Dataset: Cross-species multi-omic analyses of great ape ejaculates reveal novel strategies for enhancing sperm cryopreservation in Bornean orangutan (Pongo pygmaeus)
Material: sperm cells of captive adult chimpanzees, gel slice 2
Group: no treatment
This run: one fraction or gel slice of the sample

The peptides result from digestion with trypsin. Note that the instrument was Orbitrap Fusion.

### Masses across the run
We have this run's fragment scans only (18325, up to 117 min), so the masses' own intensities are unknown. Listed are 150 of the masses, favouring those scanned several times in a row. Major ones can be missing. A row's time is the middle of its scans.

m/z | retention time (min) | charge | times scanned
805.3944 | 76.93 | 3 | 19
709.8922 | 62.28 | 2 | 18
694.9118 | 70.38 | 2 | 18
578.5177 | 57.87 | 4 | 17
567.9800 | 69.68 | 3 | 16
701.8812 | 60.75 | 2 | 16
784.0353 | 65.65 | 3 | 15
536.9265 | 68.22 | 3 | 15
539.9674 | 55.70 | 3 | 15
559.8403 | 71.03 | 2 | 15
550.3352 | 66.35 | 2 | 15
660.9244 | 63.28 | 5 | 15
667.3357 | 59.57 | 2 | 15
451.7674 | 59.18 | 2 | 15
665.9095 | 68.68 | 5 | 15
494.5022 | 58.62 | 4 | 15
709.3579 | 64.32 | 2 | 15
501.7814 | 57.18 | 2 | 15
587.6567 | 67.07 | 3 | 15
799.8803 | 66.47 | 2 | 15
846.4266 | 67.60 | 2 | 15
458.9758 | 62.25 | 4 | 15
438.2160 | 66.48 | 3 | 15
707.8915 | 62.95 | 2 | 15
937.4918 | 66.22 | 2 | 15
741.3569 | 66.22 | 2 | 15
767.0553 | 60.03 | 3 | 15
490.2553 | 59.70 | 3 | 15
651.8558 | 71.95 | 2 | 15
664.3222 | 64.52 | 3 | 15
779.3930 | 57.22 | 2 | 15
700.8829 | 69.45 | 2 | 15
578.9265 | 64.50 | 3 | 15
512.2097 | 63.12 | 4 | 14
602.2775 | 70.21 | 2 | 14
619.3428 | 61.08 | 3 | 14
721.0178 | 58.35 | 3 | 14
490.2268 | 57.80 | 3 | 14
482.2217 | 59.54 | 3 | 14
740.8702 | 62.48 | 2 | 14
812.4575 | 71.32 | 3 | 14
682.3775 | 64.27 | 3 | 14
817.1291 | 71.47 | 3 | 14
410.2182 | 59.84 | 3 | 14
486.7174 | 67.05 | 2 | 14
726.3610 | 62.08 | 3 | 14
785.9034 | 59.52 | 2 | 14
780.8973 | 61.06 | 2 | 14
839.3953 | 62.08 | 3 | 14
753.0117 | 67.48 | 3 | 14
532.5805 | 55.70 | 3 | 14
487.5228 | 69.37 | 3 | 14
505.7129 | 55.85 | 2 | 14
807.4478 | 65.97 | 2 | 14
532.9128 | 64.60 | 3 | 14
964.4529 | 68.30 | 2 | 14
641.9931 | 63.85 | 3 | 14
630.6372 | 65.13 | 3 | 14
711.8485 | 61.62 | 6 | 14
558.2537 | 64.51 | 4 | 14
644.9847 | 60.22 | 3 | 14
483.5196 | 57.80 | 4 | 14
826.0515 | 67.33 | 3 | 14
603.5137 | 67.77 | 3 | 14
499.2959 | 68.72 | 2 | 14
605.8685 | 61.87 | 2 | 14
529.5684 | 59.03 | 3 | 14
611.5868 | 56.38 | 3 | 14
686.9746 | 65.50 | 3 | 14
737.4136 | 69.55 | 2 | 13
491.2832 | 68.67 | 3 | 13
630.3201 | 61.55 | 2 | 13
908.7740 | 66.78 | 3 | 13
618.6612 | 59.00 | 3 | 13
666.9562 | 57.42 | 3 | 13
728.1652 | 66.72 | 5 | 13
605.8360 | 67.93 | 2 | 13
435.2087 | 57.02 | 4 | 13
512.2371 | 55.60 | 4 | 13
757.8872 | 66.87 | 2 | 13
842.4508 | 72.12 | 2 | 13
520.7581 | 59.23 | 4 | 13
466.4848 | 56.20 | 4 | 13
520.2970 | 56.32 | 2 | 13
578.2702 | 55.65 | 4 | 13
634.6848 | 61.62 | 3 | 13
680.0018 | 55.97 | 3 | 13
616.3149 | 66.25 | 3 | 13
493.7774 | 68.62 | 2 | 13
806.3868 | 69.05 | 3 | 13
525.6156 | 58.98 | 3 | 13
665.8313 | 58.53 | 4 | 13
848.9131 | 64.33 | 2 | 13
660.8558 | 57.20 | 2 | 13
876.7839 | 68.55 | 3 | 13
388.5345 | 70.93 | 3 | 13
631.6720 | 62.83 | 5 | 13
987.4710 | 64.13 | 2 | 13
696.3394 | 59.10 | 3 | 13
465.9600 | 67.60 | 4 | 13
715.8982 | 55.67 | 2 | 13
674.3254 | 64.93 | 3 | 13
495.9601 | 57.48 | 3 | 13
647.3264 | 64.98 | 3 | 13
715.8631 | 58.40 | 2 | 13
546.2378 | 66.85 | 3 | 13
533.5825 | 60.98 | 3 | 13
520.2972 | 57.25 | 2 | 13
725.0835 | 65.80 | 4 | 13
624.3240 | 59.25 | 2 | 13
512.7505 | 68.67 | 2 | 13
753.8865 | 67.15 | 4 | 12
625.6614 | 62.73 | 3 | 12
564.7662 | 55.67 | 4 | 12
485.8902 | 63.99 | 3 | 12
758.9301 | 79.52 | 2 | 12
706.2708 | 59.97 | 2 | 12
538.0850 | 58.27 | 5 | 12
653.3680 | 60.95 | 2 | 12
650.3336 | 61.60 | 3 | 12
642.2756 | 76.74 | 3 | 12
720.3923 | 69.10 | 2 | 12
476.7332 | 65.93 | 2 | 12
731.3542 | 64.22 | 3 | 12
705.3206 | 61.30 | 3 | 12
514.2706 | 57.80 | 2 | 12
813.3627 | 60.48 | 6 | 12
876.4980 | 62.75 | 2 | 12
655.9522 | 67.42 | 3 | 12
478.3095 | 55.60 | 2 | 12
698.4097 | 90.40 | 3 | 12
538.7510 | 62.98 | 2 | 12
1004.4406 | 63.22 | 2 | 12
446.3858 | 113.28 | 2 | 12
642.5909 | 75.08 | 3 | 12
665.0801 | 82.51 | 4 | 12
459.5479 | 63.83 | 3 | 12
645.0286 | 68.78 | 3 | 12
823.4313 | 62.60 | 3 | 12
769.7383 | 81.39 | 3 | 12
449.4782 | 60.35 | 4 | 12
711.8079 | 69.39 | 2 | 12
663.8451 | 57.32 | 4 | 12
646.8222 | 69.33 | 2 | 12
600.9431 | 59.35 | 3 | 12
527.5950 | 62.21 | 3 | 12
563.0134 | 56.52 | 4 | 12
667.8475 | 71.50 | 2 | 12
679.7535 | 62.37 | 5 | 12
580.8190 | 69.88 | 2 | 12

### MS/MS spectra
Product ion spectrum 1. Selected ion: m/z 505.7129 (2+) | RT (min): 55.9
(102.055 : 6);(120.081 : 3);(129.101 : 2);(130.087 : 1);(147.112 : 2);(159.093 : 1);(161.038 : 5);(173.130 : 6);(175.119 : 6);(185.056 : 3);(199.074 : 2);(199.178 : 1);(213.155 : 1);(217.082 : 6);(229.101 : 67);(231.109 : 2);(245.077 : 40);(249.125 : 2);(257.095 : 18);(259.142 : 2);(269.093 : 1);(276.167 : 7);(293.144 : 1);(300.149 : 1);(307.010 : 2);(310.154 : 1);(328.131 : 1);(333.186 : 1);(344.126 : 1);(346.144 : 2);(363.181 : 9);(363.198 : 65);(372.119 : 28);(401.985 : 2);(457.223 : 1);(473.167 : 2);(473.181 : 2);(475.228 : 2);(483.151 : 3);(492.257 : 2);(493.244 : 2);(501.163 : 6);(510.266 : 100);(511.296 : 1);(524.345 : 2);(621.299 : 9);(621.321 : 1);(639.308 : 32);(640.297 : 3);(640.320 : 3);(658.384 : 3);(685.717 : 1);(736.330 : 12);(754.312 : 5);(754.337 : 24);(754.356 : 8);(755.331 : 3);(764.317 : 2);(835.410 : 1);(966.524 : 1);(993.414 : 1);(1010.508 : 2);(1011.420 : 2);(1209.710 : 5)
Suggested sequence: C[+39.9949]IDEFSTR (75%)
Protein: Outer dense fiber protein 1 (ODF1, G2HE25), if the peptide is right
Ion assignments: Imm-E = 102.055; Imm-F = 120.081; y1 = 175.119; int(DE-CO) = 217.082; a2 = 229.101; int(DE) = 245.077; b2 = 257.095; y2-NH3 = 259.142; y2 = 276.167; a3 = 344.126; y3 = 363.198; b3 = 372.119; a4 = 473.167; b4-H2O = 483.151; y4-H2O = 492.257; y4-NH3 = 493.244; b4 = 501.163; y4 = 510.266; y5-H2O = 621.299; y5 = 639.308; y6-H2O = 736.330; y6 = 754.337

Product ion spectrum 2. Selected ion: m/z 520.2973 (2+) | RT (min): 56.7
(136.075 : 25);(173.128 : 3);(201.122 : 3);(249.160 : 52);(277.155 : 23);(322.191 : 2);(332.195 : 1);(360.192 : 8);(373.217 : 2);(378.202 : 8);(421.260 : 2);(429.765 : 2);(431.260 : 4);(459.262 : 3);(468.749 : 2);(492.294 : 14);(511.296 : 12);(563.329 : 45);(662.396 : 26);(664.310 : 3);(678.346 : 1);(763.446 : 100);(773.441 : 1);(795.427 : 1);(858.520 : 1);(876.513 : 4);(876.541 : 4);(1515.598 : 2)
Suggested sequence: YLTVAAVFR (99%)
Protein: Tubulin beta chain (TUBB, Q7JJU6)
Ion assignments: Imm-Y = 136.075; int(TV-CO) = 173.128; int(TV) = 201.122; a2 = 249.160; b2 = 277.155; y2 = 322.191; b3-H2O = 360.192; y7-H2O^2 = 373.217; b3 = 378.202; y3 = 421.260; y8-H2O^2 = 429.765; b4-H2O = 459.262; y4 = 492.294; p-H2O^2 = 511.296; y5 = 563.329; y6 = 662.396; y7 = 763.446; y8-H2O = 858.520; y8 = 876.541

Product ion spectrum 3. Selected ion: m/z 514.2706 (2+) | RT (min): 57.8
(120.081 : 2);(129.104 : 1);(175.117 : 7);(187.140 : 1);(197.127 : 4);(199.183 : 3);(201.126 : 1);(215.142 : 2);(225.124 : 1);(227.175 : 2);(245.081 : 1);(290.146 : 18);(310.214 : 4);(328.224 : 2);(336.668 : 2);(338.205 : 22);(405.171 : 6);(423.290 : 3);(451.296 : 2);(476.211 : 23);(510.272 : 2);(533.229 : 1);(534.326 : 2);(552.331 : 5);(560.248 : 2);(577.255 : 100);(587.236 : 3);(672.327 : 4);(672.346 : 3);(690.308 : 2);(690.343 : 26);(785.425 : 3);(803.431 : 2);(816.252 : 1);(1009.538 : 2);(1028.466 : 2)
Suggested sequence: [-17.0265]-QLLLTADDR (99%)
Protein: Fructose-bisphosphate aldolase A (ALDOA, A5A6I5)
Ion assignments: y1 = 175.117; a2 = 197.127; b2 = 225.124; int(LL) = 227.175; y2 = 290.146; a3 = 310.214; int(LLT) = 328.224; y6-H2O^2 = 336.668; b3 = 338.205; y3 = 405.171; b4 = 451.296; y4 = 476.211; b5-H2O = 534.326; b5 = 552.331; y5 = 577.255; y6-H2O = 672.327; y6 = 690.343; y7-H2O = 785.425; y7 = 803.431

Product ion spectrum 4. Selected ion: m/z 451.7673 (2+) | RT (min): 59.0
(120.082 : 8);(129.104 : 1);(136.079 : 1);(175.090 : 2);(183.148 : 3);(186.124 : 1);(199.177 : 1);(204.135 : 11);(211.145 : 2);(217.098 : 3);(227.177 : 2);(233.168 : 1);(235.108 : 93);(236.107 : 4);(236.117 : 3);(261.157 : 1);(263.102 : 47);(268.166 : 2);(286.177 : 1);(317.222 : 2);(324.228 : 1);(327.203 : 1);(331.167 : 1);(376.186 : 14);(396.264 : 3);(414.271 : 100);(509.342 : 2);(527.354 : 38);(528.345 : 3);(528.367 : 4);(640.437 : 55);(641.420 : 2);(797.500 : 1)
Suggested sequence: DFLIPIGK (99%)
Protein: Pyruvate dehydrogenase E1 component subunit beta (PDHB, G2HF91)
Ion assignments: Imm-F = 120.082; int(IP-CO) = 183.148; y2-H2O = 186.124; y2 = 204.135; int(IP) = 211.145; int(LI) = 227.177; a2 = 235.108; b2 = 263.102; int(PIG) = 268.166; int(LIP) = 324.228; b3 = 376.186; y4 = 414.271; y5 = 527.354; y6 = 640.437

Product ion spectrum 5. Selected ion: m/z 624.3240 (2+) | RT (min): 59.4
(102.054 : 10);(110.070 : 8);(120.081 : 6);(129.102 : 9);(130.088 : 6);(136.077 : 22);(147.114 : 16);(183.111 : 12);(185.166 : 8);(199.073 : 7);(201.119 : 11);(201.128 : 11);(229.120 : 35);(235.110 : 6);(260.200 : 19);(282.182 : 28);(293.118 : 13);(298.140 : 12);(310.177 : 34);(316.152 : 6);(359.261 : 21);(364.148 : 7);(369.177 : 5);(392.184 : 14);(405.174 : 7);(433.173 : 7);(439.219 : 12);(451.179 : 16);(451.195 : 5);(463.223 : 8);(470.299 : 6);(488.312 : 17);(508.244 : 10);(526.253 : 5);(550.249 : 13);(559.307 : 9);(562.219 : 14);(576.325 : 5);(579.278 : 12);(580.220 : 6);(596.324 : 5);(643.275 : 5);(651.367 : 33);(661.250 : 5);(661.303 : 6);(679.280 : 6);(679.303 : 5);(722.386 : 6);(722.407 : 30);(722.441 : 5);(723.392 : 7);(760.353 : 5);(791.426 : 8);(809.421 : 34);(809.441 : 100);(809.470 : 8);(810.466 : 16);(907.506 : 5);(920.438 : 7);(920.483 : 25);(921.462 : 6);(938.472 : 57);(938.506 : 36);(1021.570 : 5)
Suggested sequence: [-17.0265]-QVVESAYEVIK (99%)
Protein: L-lactate dehydrogenase A chain (LDHA, Q5R1W9)
Ion assignments: Imm-E = 102.054; y1-H2O = 129.102; y1-NH3 = 130.088; Imm-Y = 136.077; y1 = 147.114; a2 = 183.111; int(VE) = 229.120; int(AY) = 235.110; y2 = 260.200; a3 = 282.182; int(VES-H2O) = 298.140; b3 = 310.177; int(VES) = 316.152; y3 = 359.261; int(YEV) = 392.184; b4 = 439.219; int(AYEV) = 463.223; y4-H2O = 470.299; y4 = 488.312; b5-H2O = 508.244; b5 = 526.253; b6-H2O = 579.278; y5 = 651.367; y6 = 722.407; b7 = 760.353; y7-H2O = 791.426; y7 = 809.441; y8-H2O = 920.483; y8-NH3 = 921.462; y8 = 938.472

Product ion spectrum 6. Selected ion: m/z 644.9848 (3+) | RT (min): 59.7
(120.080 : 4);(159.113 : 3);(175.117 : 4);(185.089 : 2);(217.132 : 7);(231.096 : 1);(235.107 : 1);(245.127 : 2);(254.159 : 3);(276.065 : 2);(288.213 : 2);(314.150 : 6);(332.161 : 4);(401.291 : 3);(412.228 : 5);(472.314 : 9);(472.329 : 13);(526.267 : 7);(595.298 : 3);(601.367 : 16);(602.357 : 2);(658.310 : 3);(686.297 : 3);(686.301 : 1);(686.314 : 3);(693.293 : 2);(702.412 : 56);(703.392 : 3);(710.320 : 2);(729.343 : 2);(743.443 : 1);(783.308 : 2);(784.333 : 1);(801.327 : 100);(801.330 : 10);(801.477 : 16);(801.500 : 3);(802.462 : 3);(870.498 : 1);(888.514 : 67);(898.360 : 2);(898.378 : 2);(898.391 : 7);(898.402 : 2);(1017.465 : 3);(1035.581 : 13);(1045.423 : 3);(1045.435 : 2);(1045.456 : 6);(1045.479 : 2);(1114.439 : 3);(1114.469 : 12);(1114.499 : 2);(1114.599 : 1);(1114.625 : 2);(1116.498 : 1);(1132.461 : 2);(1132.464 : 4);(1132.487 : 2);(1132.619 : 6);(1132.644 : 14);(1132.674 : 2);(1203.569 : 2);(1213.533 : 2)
Suggested sequence: RPSANC[+57.0215]DPFSVTEALIR (99%)
Protein: Glutamine synthetase (GLUL, H2Q0Q5)
Ion assignments: Imm-F = 120.080; y1 = 175.117; int(PF-CO) = 217.132; int(TE) = 231.096; int(FS) = 235.107; int(PF) = 245.127; b2 = 254.159; int(C[+57.0215]D) = 276.065; int(PFS-H2O) = 314.150; int(PFS) = 332.161; y3 = 401.291; b4 = 412.228; y4 = 472.329; b5 = 526.267; y5 = 601.367; a6 = 658.310; b6 = 686.301; y6 = 702.412; b7-H2O = 783.308; b7 = 801.330; y7 = 801.477; y8-H2O = 870.498; y8 = 888.514; b8 = 898.378; y9 = 1035.581; b9 = 1045.456; b10-H2O = 1114.469; y10-H2O = 1114.625; b10 = 1132.487; y10 = 1132.644; b11-H2O = 1213.533

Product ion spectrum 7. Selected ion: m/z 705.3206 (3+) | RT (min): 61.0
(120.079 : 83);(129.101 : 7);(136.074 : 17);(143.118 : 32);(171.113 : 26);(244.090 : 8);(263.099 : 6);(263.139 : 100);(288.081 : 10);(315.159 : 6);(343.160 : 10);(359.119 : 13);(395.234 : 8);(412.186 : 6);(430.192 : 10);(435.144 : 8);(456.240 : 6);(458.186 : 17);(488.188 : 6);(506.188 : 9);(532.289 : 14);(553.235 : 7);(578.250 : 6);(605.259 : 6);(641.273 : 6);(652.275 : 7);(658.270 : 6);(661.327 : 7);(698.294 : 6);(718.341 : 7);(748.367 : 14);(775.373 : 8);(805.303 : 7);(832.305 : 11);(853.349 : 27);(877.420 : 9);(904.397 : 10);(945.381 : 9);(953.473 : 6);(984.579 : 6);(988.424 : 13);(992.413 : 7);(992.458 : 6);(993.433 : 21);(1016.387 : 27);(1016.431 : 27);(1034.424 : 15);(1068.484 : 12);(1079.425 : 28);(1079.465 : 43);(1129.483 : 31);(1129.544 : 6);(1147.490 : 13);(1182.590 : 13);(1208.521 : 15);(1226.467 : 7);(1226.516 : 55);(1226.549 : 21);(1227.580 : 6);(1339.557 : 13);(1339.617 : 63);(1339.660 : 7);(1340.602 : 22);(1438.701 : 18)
Suggested sequence: VAFDGDAVLFSDESEHFTK (99%)
Protein: 5'-nucleotidase, cytosolic IB (NT5C1B, A0A2I3RC86)
Ion assignments: Imm-F = 120.079; y1-H2O = 129.101; a2 = 143.118; b2 = 171.113; int(DGD) = 288.081; int(GDAV) = 343.160; int(DGDA) = 359.119; y3 = 395.234; y4 = 532.289; b6 = 605.259; b7-H2O = 658.270; y5 = 661.327; y6 = 748.367; b8 = 775.373; y7 = 877.420; y8 = 992.413; y9 = 1079.465; y10-H2O = 1208.521; y10 = 1226.516; y11 = 1339.617; y12 = 1438.701

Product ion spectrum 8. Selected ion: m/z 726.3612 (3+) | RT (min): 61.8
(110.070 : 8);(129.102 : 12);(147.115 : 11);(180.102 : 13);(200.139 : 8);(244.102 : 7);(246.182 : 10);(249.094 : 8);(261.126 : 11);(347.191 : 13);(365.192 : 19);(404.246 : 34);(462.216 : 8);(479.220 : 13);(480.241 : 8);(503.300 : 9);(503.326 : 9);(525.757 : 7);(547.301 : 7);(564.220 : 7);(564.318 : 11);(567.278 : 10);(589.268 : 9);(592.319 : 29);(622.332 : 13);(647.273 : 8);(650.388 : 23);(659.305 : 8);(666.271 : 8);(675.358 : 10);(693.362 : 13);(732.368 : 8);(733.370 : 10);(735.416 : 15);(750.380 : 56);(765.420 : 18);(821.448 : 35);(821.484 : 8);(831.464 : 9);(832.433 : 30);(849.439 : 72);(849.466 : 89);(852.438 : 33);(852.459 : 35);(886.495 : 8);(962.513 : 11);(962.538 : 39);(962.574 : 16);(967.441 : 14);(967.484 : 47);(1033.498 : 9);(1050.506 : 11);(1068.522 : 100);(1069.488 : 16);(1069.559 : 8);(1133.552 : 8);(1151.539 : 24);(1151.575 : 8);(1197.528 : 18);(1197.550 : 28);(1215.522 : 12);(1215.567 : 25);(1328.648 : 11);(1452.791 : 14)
Suggested sequence: NLHNITGVLM[+15.9949]TDSDFVSAVK (99%)
Protein: AKAP4 isoform 1 (CK820_G0047716, A0A2J8JH75)
Ion assignments: Imm-H = 110.070; y1-H2O = 129.102; y1 = 147.115; a2 = 200.139; y2 = 246.182; int(LM[+15.9949]) = 261.126; b6^2 = 347.191; b3 = 365.192; y4 = 404.246; b4-NH3 = 462.216; y5 = 503.326; y10-H2O^2 = 525.757; b5 = 592.319; y6 = 650.388; b6-H2O = 675.358; b6 = 693.362; b7-H2O = 732.368; b7-NH3 = 733.370; b7 = 750.380; y7 = 765.420; b8-NH3 = 832.433; b8 = 849.466; y8 = 852.438; b9 = 962.538; y9 = 967.484; y10-H2O = 1050.506; y10 = 1068.522; y11-H2O = 1197.550; y11 = 1215.567; y12 = 1328.648

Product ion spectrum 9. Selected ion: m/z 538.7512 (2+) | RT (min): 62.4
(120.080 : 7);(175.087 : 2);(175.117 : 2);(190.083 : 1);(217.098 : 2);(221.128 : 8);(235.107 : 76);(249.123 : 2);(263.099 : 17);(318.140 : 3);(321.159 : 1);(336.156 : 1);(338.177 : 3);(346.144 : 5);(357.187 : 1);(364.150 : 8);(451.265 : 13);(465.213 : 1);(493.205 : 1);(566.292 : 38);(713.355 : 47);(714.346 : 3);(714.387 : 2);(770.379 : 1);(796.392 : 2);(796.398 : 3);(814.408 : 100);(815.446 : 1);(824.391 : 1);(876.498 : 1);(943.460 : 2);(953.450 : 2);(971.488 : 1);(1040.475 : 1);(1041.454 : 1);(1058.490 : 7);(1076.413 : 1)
Suggested sequence: DFTFDLYR (99%)
Protein: SERPINA5 isoform 1 (SERPINA5, A0A6D2Y2U2)
Ion assignments: Imm-F = 120.080; y1 = 175.117; int(FT-CO) = 221.128; a2 = 235.107; int(FT) = 249.123; b2 = 263.099; y2-NH3 = 321.159; a3 = 336.156; y2 = 338.177; b3-H2O = 346.144; y5^2 = 357.187; b3 = 364.150; y3 = 451.265; b4-H2O = 493.205; y4 = 566.292; y5 = 713.355; y6-H2O = 796.398; y6 = 814.408; y7-H2O = 943.460

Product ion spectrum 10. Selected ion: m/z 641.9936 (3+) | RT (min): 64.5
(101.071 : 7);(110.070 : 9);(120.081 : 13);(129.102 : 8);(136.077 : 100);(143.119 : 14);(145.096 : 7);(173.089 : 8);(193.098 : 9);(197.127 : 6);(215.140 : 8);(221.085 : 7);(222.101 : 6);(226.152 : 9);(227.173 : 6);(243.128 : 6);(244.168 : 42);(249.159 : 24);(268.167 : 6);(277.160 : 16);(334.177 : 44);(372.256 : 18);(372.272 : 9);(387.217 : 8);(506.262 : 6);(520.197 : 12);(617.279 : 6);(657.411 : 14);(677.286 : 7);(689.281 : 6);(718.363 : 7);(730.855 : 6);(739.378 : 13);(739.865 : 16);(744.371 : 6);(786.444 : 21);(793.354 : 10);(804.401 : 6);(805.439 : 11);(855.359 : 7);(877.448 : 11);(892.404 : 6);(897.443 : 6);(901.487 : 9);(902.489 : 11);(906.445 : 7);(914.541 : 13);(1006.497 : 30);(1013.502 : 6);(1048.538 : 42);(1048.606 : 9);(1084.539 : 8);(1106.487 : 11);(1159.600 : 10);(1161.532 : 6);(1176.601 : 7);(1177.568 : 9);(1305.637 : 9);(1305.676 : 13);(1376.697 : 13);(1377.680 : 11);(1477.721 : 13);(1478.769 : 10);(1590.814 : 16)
Suggested sequence: LGYLTAEQFDEWVKPK (99%)
Protein: Fumarate hydratase, mitochondrial (FH, K7C227)
Ion assignments: Imm-Q = 101.071; Imm-F = 120.081; y1-H2O = 129.102; Imm-Y = 136.077; a2 = 143.119; int(LT-H2O) = 197.127; int(LT) = 215.140; y2 = 244.168; b3 = 334.177; y3 = 372.256; y5 = 657.411; y12-NH3^2 = 730.855; y12^2 = 739.378; y6 = 786.444; y14^2 = 877.448; y15-NH3^2 = 897.443; y7 = 901.487; b9-NH3 = 1006.497; y8 = 1048.538; y9-NH3 = 1159.600; y9 = 1176.601; y10 = 1305.637; y11 = 1376.697; y12 = 1477.721; y13 = 1590.814

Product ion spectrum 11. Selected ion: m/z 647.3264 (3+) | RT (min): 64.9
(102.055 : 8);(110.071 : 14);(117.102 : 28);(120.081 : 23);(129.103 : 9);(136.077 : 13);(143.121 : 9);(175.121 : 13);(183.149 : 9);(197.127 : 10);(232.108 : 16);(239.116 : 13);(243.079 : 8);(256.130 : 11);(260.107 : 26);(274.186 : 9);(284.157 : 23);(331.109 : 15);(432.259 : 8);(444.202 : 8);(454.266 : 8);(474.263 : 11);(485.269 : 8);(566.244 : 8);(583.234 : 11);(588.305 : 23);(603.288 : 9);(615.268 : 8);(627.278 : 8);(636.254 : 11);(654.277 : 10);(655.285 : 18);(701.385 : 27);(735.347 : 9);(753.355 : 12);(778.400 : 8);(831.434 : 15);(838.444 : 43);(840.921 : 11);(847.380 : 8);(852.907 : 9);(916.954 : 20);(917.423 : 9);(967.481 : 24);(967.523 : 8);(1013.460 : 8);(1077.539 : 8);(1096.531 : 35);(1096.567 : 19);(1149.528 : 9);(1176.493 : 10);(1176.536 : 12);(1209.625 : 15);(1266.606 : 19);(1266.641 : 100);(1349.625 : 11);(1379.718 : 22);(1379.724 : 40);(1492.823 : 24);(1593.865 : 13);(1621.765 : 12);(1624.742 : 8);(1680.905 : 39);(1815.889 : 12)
Suggested sequence: VC[+57.0215]STLLGLEEHLNALDR (99%)
Protein: Triokinase/FMN cyclase (TKFC, A0A2I3TP69)
Ion assignments: Imm-E = 102.055; Imm-H = 110.071; y1 = 175.121; a2 = 232.108; b2 = 260.107; y4 = 474.263; y5 = 588.305; y6 = 701.385; y7 = 838.444; y8 = 967.481; y9 = 1096.531; y10 = 1209.625; y11 = 1266.641; y12 = 1379.724; y13 = 1492.823; y14 = 1593.865; y15 = 1680.905

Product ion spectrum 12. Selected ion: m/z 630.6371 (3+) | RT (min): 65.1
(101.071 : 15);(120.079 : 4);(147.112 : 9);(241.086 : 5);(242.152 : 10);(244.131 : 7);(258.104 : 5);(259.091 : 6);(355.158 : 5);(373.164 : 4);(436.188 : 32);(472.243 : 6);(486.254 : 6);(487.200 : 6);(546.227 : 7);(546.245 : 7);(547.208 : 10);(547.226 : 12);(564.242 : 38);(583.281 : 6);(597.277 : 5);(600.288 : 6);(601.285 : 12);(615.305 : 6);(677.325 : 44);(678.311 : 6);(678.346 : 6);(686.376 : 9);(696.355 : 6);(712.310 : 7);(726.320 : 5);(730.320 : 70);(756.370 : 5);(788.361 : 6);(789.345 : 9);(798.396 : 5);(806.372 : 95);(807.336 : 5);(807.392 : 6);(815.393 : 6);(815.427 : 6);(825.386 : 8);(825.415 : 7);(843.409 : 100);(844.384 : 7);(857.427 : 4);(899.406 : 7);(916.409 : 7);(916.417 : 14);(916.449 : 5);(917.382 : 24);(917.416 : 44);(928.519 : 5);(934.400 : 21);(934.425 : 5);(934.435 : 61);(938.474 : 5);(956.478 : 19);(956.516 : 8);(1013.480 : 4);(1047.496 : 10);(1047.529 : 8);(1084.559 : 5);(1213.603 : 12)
Suggested sequence: DKEVEELLQEIQC[+57.0215]EK (99%)
Protein: Outer dense fiber protein 2 (G2HJV1)
Ion assignments: Imm-Q = 101.071; y1 = 147.112; int(LQ) = 242.152; b2 = 244.131; int(EE) = 259.091; b3-H2O = 355.158; b3 = 373.164; y3 = 436.188; b4 = 472.243; int(KEVE) = 486.254; y4-H2O = 546.227; y4-NH3 = 547.226; y4 = 564.242; b5-H2O = 583.281; b5 = 601.285; y5 = 677.325; b6-H2O = 712.310; b6 = 730.320; y6-H2O = 788.361; y6-NH3 = 789.345; y6 = 806.372; y13-NH3^2 = 815.393; b7-H2O = 825.386; b7 = 843.409; y7-H2O = 916.417; y7-NH3 = 917.416; y7 = 934.435; b8-H2O = 938.474; b8 = 956.478; y8 = 1047.529; b9 = 1084.559; b10 = 1213.603

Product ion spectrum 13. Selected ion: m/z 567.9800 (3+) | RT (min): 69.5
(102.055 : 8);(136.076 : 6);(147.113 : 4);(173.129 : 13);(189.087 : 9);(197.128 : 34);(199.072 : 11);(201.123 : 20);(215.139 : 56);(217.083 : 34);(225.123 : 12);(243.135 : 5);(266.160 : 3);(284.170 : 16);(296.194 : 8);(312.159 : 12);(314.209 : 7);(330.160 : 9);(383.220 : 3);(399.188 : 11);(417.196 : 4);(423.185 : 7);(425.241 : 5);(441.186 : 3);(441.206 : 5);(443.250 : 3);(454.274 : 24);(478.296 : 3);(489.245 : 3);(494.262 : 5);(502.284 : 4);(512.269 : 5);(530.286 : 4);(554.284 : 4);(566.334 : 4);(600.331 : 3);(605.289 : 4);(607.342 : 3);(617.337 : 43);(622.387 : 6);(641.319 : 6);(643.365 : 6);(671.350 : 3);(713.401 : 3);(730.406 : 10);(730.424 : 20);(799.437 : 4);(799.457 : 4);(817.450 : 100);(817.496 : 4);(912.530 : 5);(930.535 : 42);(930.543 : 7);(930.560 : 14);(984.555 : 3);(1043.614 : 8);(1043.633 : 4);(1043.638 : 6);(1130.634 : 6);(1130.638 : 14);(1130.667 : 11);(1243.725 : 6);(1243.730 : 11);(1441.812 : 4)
Suggested sequence: ELSELSLLSLYGIHK (99%)
Protein: acid phosphatase (CK820_G0029993, A0A2J8QIQ7)
Ion assignments: a1 = 102.055; Imm-Y = 136.076; y1 = 147.113; int(LS-CO) = 173.129; int(LS) = 201.123; a2 = 215.139; b2-H2O = 225.123; b2 = 243.135; y2-H2O = 266.160; y2 = 284.170; b3-H2O = 312.159; b3 = 330.160; int(SELS) = 417.196; b4-H2O = 441.206; int(LSEL) = 443.250; y4 = 454.274; b5-H2O = 554.284; y5 = 617.337; b6-H2O = 641.319; y6-NH3 = 713.401; y13^2 = 730.406; y6 = 730.424; y7-H2O = 799.437; y7 = 817.450; y8-H2O = 912.530; y8 = 930.543; y9 = 1043.633; y10 = 1130.667; y11 = 1243.730; y13-H2O = 1441.812

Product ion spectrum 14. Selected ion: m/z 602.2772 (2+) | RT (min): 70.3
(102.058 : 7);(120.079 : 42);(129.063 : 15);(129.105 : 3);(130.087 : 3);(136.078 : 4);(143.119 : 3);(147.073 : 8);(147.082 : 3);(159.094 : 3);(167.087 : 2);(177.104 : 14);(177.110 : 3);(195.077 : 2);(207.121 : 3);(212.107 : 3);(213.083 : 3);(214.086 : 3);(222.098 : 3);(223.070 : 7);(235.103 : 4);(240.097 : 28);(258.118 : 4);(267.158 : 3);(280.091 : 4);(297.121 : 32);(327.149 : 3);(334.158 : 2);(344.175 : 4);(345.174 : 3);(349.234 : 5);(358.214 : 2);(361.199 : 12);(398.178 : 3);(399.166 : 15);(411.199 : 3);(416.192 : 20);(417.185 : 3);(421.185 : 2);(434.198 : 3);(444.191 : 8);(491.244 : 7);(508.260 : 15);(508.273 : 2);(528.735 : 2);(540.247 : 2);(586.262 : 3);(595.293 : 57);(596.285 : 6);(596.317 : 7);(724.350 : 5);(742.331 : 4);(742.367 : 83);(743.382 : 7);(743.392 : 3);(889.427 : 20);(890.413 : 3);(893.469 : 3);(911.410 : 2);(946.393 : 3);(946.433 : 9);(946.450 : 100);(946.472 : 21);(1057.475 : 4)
Suggested sequence: EQGFFSFWR (99%)
Protein: ADP/ATP translocase (SLC25A31, G2HGB9)
Ion assignments: Imm-F = 120.079; Imm-W = 159.094; b2-H2O = 240.097; b3-H2O = 297.121; y2-NH3 = 344.175; y2 = 361.199; int(SFW) = 421.185; b4-H2O = 444.191; y3-NH3 = 491.244; y3 = 508.260; y4 = 595.293; y5-H2O = 724.350; y5 = 742.367; y6 = 889.427; y7 = 946.450; y8-NH3 = 1057.475

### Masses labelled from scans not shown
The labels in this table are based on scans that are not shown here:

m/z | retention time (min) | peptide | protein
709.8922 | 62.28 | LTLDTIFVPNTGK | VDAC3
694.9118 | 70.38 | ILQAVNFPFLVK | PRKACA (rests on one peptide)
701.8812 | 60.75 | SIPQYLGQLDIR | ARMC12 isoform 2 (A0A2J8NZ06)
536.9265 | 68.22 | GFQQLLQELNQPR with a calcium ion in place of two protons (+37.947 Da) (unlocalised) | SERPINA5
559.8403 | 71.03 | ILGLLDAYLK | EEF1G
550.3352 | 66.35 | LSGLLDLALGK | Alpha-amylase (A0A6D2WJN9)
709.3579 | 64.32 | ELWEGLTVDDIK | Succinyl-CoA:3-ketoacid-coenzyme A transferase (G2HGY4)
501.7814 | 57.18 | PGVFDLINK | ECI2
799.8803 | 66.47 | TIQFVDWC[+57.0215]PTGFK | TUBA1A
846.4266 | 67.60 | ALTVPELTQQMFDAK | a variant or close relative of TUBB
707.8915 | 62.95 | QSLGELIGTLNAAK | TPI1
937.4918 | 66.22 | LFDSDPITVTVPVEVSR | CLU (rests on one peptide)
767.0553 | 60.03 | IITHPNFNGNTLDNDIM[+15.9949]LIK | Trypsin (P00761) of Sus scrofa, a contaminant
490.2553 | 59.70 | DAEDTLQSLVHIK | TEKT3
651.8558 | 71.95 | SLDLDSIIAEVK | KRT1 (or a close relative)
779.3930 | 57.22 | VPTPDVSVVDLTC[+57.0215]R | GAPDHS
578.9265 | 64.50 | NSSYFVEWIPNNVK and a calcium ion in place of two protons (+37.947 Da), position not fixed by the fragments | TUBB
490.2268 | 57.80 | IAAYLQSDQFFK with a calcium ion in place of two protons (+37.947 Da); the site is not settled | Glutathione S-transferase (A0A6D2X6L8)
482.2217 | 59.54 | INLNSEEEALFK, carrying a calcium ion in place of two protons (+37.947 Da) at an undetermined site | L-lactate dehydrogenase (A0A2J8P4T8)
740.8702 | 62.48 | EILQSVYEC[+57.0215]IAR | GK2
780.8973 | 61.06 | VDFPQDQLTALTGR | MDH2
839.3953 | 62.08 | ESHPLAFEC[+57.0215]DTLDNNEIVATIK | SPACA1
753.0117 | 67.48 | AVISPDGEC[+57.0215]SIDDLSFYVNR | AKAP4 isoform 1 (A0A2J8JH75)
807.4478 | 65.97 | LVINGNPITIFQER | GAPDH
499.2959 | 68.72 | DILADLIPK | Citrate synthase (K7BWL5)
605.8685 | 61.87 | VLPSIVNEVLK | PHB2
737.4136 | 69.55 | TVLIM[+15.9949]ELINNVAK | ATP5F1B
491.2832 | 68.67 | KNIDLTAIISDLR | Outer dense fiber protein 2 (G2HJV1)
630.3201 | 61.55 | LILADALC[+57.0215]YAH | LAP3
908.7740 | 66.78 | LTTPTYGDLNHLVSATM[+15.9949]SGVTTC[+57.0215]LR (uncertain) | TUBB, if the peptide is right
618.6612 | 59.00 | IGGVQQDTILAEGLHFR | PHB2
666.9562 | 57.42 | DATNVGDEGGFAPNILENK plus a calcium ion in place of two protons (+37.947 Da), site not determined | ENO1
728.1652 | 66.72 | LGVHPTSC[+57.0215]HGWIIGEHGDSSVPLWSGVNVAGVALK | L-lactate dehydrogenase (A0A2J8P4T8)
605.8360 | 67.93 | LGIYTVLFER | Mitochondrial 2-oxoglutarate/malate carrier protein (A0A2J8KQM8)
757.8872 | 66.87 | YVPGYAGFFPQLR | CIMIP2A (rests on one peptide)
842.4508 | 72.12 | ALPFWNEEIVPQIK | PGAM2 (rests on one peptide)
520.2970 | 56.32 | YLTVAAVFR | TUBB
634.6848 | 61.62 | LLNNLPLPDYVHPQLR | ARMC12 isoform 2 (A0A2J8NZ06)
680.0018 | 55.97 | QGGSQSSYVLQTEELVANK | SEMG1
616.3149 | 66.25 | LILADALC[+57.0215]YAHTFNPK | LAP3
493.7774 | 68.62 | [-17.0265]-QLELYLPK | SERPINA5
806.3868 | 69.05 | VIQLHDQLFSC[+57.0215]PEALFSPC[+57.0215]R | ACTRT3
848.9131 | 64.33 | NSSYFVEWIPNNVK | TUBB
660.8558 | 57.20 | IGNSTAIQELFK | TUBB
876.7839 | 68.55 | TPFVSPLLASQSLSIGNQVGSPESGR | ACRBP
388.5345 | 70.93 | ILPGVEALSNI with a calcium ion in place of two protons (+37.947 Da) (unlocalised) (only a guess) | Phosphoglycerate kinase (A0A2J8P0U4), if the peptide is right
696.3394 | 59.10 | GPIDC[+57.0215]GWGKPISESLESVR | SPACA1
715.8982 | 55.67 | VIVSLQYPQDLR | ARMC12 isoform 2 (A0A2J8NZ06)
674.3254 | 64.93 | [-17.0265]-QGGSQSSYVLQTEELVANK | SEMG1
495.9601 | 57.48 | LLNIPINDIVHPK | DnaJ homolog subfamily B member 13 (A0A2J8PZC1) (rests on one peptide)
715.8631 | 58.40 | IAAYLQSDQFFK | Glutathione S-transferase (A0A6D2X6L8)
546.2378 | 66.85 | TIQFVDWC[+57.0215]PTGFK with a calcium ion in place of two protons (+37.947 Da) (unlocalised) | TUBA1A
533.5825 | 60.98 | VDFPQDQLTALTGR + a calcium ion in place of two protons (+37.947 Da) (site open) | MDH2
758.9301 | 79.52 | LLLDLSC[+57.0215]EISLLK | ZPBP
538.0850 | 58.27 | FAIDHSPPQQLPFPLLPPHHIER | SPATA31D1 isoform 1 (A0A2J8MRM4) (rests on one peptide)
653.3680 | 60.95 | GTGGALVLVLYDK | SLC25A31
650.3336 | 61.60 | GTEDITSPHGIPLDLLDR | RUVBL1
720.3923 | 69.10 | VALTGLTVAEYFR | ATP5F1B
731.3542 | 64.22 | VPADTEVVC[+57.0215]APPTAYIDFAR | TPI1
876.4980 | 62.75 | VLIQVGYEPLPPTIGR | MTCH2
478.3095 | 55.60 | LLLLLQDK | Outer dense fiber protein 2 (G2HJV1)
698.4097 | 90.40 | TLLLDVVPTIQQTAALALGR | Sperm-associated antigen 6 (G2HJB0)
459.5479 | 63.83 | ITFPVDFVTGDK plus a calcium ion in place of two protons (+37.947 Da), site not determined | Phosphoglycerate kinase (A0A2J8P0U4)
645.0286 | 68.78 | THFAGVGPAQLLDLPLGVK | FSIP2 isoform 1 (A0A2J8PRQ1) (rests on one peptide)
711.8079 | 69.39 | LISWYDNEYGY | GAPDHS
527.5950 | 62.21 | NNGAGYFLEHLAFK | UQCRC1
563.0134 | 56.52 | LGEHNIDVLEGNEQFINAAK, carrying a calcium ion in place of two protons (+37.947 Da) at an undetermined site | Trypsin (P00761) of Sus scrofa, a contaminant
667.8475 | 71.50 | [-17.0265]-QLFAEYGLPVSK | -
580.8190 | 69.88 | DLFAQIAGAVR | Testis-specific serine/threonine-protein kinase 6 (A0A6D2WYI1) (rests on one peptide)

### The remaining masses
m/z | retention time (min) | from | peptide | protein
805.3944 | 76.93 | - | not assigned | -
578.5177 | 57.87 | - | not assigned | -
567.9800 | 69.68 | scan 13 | ELSELSLLSLYGIHK | acid phosphatase (A0A2J8QIQ7)
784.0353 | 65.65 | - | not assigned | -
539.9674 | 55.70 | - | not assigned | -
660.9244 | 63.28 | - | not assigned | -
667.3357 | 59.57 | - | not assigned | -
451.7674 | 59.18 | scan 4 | DFLIPIGK | PDHB
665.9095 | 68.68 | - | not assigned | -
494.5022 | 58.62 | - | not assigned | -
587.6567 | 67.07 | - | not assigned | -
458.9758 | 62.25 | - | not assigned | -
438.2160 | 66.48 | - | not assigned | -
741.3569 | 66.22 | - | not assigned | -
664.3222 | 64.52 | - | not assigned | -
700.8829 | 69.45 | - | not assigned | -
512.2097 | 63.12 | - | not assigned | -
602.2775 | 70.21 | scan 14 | EQGFFSFWR | SLC25A31
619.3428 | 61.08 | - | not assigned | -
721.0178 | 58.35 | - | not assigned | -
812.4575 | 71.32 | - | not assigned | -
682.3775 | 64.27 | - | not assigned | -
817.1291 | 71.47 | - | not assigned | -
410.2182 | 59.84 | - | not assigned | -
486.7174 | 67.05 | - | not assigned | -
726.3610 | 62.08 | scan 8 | NLHNITGVLM[+15.9949]TDSDFVSAVK | AKAP4 isoform 1 (A0A2J8JH75)
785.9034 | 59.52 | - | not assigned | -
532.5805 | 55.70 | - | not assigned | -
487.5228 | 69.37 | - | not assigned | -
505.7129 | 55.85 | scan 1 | C[+39.9949]IDEFSTR (uncertain) | ODF1, if the peptide is right
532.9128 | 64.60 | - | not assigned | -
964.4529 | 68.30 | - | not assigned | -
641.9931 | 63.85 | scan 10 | LGYLTAEQFDEWVKPK | Fumarate hydratase, mitochondrial (K7C227)
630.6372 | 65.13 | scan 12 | DKEVEELLQEIQC[+57.0215]EK | Outer dense fiber protein 2 (G2HJV1)
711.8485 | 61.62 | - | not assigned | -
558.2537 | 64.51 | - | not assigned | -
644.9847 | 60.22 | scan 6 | RPSANC[+57.0215]DPFSVTEALIR | GLUL
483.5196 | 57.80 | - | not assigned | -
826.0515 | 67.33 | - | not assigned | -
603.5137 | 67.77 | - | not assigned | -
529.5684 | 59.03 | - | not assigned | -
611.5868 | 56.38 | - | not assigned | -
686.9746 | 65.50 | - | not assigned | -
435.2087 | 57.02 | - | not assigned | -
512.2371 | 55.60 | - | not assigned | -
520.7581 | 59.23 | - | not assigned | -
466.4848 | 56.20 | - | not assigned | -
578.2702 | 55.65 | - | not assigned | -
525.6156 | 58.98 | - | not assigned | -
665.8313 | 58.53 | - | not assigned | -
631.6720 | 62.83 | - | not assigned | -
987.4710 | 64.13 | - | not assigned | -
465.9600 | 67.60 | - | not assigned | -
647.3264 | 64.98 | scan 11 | VC[+57.0215]STLLGLEEHLNALDR | TKFC
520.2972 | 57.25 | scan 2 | YLTVAAVFR | TUBB
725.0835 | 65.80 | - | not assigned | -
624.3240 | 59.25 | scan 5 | [-17.0265]-QVVESAYEVIK | LDHA
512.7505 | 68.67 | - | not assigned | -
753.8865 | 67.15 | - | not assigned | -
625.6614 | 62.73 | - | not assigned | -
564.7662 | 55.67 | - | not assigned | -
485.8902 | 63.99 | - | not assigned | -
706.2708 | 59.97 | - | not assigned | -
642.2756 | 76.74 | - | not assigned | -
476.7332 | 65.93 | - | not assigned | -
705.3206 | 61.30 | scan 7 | VAFDGDAVLFSDESEHFTK | NT5C1B
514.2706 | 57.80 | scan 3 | [-17.0265]-QLLLTADDR | ALDOA
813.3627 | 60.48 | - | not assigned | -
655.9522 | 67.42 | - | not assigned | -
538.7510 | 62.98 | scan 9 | DFTFDLYR | SERPINA5
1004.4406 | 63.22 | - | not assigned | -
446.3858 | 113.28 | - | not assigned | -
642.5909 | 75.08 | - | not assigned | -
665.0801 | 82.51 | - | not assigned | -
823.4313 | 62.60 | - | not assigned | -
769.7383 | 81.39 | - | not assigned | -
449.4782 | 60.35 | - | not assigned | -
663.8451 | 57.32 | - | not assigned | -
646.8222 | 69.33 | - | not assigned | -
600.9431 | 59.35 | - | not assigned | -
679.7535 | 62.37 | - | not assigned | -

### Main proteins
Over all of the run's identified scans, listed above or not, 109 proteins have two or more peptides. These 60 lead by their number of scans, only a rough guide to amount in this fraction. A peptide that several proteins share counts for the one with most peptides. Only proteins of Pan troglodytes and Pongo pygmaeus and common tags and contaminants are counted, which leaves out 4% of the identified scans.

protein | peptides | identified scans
Tubulin alpha-1A chain (TUBA1A, A5A6J1) | 10 | 408
Tubulin beta chain (TUBB, Q7JJU6) | 14 | 350
Glyceraldehyde-3-phosphate dehydrogenase (GAPDHS, H2QG30) | 15 | 301
phosphopyruvate hydratase (ENO1, G2HFA5) | 10 | 203
L-lactate dehydrogenase (CK820_G0005636, A0A2J8P4T8) | 8 | 185
ATP synthase subunit beta (ATP5F1B, A0A6D2WNQ5) | 10 | 165
Succinyl-CoA:3-ketoacid-coenzyme A transferase (G2HGY4) | 6 | 160
Malate dehydrogenase (MDH2, H2QUS9) | 6 | 154
Phosphoglycerate kinase (CK820_G0007374, A0A2J8P0U4) | 5 | 152
ATP synthase F(1) complex subunit alpha, mitochondrial (ATP5F1A, A5A6H5) | 9 | 131
Glutathione S-transferase (CK820_G0043735, A0A6D2X6L8) | 6 | 120
Outer dense fiber protein 2 (G2HJV1) | 8 | 119
Non-selective voltage-gated ion channel VDAC3 (VDAC3, A0A6D2XZK0) | 4 | 105
ADP/ATP translocase (SLC25A31, G2HGB9) | 7 | 102
AKAP4 isoform 1 (CK820_G0047716, A0A2J8JH75) | 9 | 96
Semenogelin I isoform a preproprotein (SEMG1, A4K2P2) | 2 | 89
Outer dense fiber protein 1 (ODF1, G2HE25) | 5 | 88
SERPINA5 isoform 1 (SERPINA5, A0A6D2Y2U2) | 5 | 82
Mitochondrial carrier homolog 2 (MTCH2, K7CMR9) | 6 | 77
Triosephosphate isomerase (TPI1, P60175) | 5 | 77
Cytosol aminopeptidase (LAP3, A0A6D2XVP4) | 6 | 76
ARMC12 isoform 2 (CK820_G0007069, A0A2J8NZ06) | 5 | 76
Citrate synthase (CS, K7BWL5) | 4 | 73
glycerol kinase (GK2, H2RF88) | 7 | 72
RuvB-like helicase (RUVBL1, G2HJD7) | 9 | 64
Acrosin-binding protein (ACRBP, G2HEW0) | 4 | 62
Fructose-bisphosphate aldolase A (ALDOA, A5A6I5) | 7 | 55
Pyruvate dehydrogenase E1 component subunit alpha (PDHA2, H2QPX0) | 5 | 52
Trypsin (P00761, Sus scrofa), a common contaminant | 2 | 51
L-lactate dehydrogenase (LDHAL6B, H2Q9I9) | 8 | 50
acid phosphatase (CK820_G0029993, A0A2J8QIQ7) | 3 | 49
Tektin (G2HGW3) | 5 | 48
ZPBP isoform 2 (ZPBP, A0A6D2W9B5) | 4 | 46
Pyruvate dehydrogenase E1 component subunit beta (PDHB, G2HF91) | 4 | 44
L-lactate dehydrogenase A chain (LDHA, Q5R1W9) | 3 | 44
FAHD2A isoform 2 (CK820_G0053928, A0A6D2WU37) | 5 | 41
Glutamine synthetase (GLUL, H2Q0Q5) | 4 | 36
Tektin (TEKT3, G2HGU0) | 2 | 36
ATP synthase subunit gamma (ATP5F1C, H2R2Y8) | 2 | 34
Trifunctional enzyme subunit beta, mitochondrial (HADHB, Q5R1W7) | 4 | 33
Prohibitin (PHB2, A0A6D2XTG8) | 4 | 33
Electron transfer flavoprotein subunit alpha (ETFA, H2Q9V0) | 3 | 33
NADH dehydrogenase [ubiquinone] 1 alpha subcomplex subunit 9, mitochondrial (NDUFA9, Q0MQB4) | 6 | 32
Fumarate hydratase, mitochondrial (FH, K7C227) | 3 | 32
Cytochrome b-c1 complex subunit 1, mitochondrial (UQCRC1, G2HEX2) | 5 | 31
Tektin (TEKT2, A0A6D2WYS0) | 4 | 31
LRRC37B isoform 1 (CK820_G0028539, A0A2J8LIS4) | 3 | 31
60 kDa heat shock protein, mitochondrial (HSPD1, K7D0W0) | 4 | 30
T-complex protein 1 subunit beta (CCT2, G2HH56) | 5 | 29
AKAP3 isoform 1 (AKAP3, A0A6D2XEQ1) | 3 | 27
Actin related protein M1 (ACTRT3, H2QNP8) | 3 | 27
SPACA1 isoform 3 (SPACA1, A0A6D2XH19) | 2 | 27
Pyruvate kinase (PKM, A0A2I3TKQ7) | 6 | 25
Very long-chain specific acyl-CoA dehydrogenase, mitochondrial (CK820_G0036837, A0A2J8KPY5) | 4 | 25
Sulfurtransferase (MPST, H2QLL3) | 4 | 25
Saccharopine dehydrogenase-like oxidoreductase (SCCPDH, G2HEX1) | 3 | 25
Casein kinase II subunit alpha (CK820_G0017391, A0A6D2W5L5) | 3 | 25
Actin related protein T2 (ACTRT2, H2PXV4) | 5 | 24
Glucose-6-phosphate isomerase (GPI, A0A2I3TJX5) | 4 | 24
Keratin, type II cytoskeletal 1 (KRT1, A5A6M6) | 2 | 24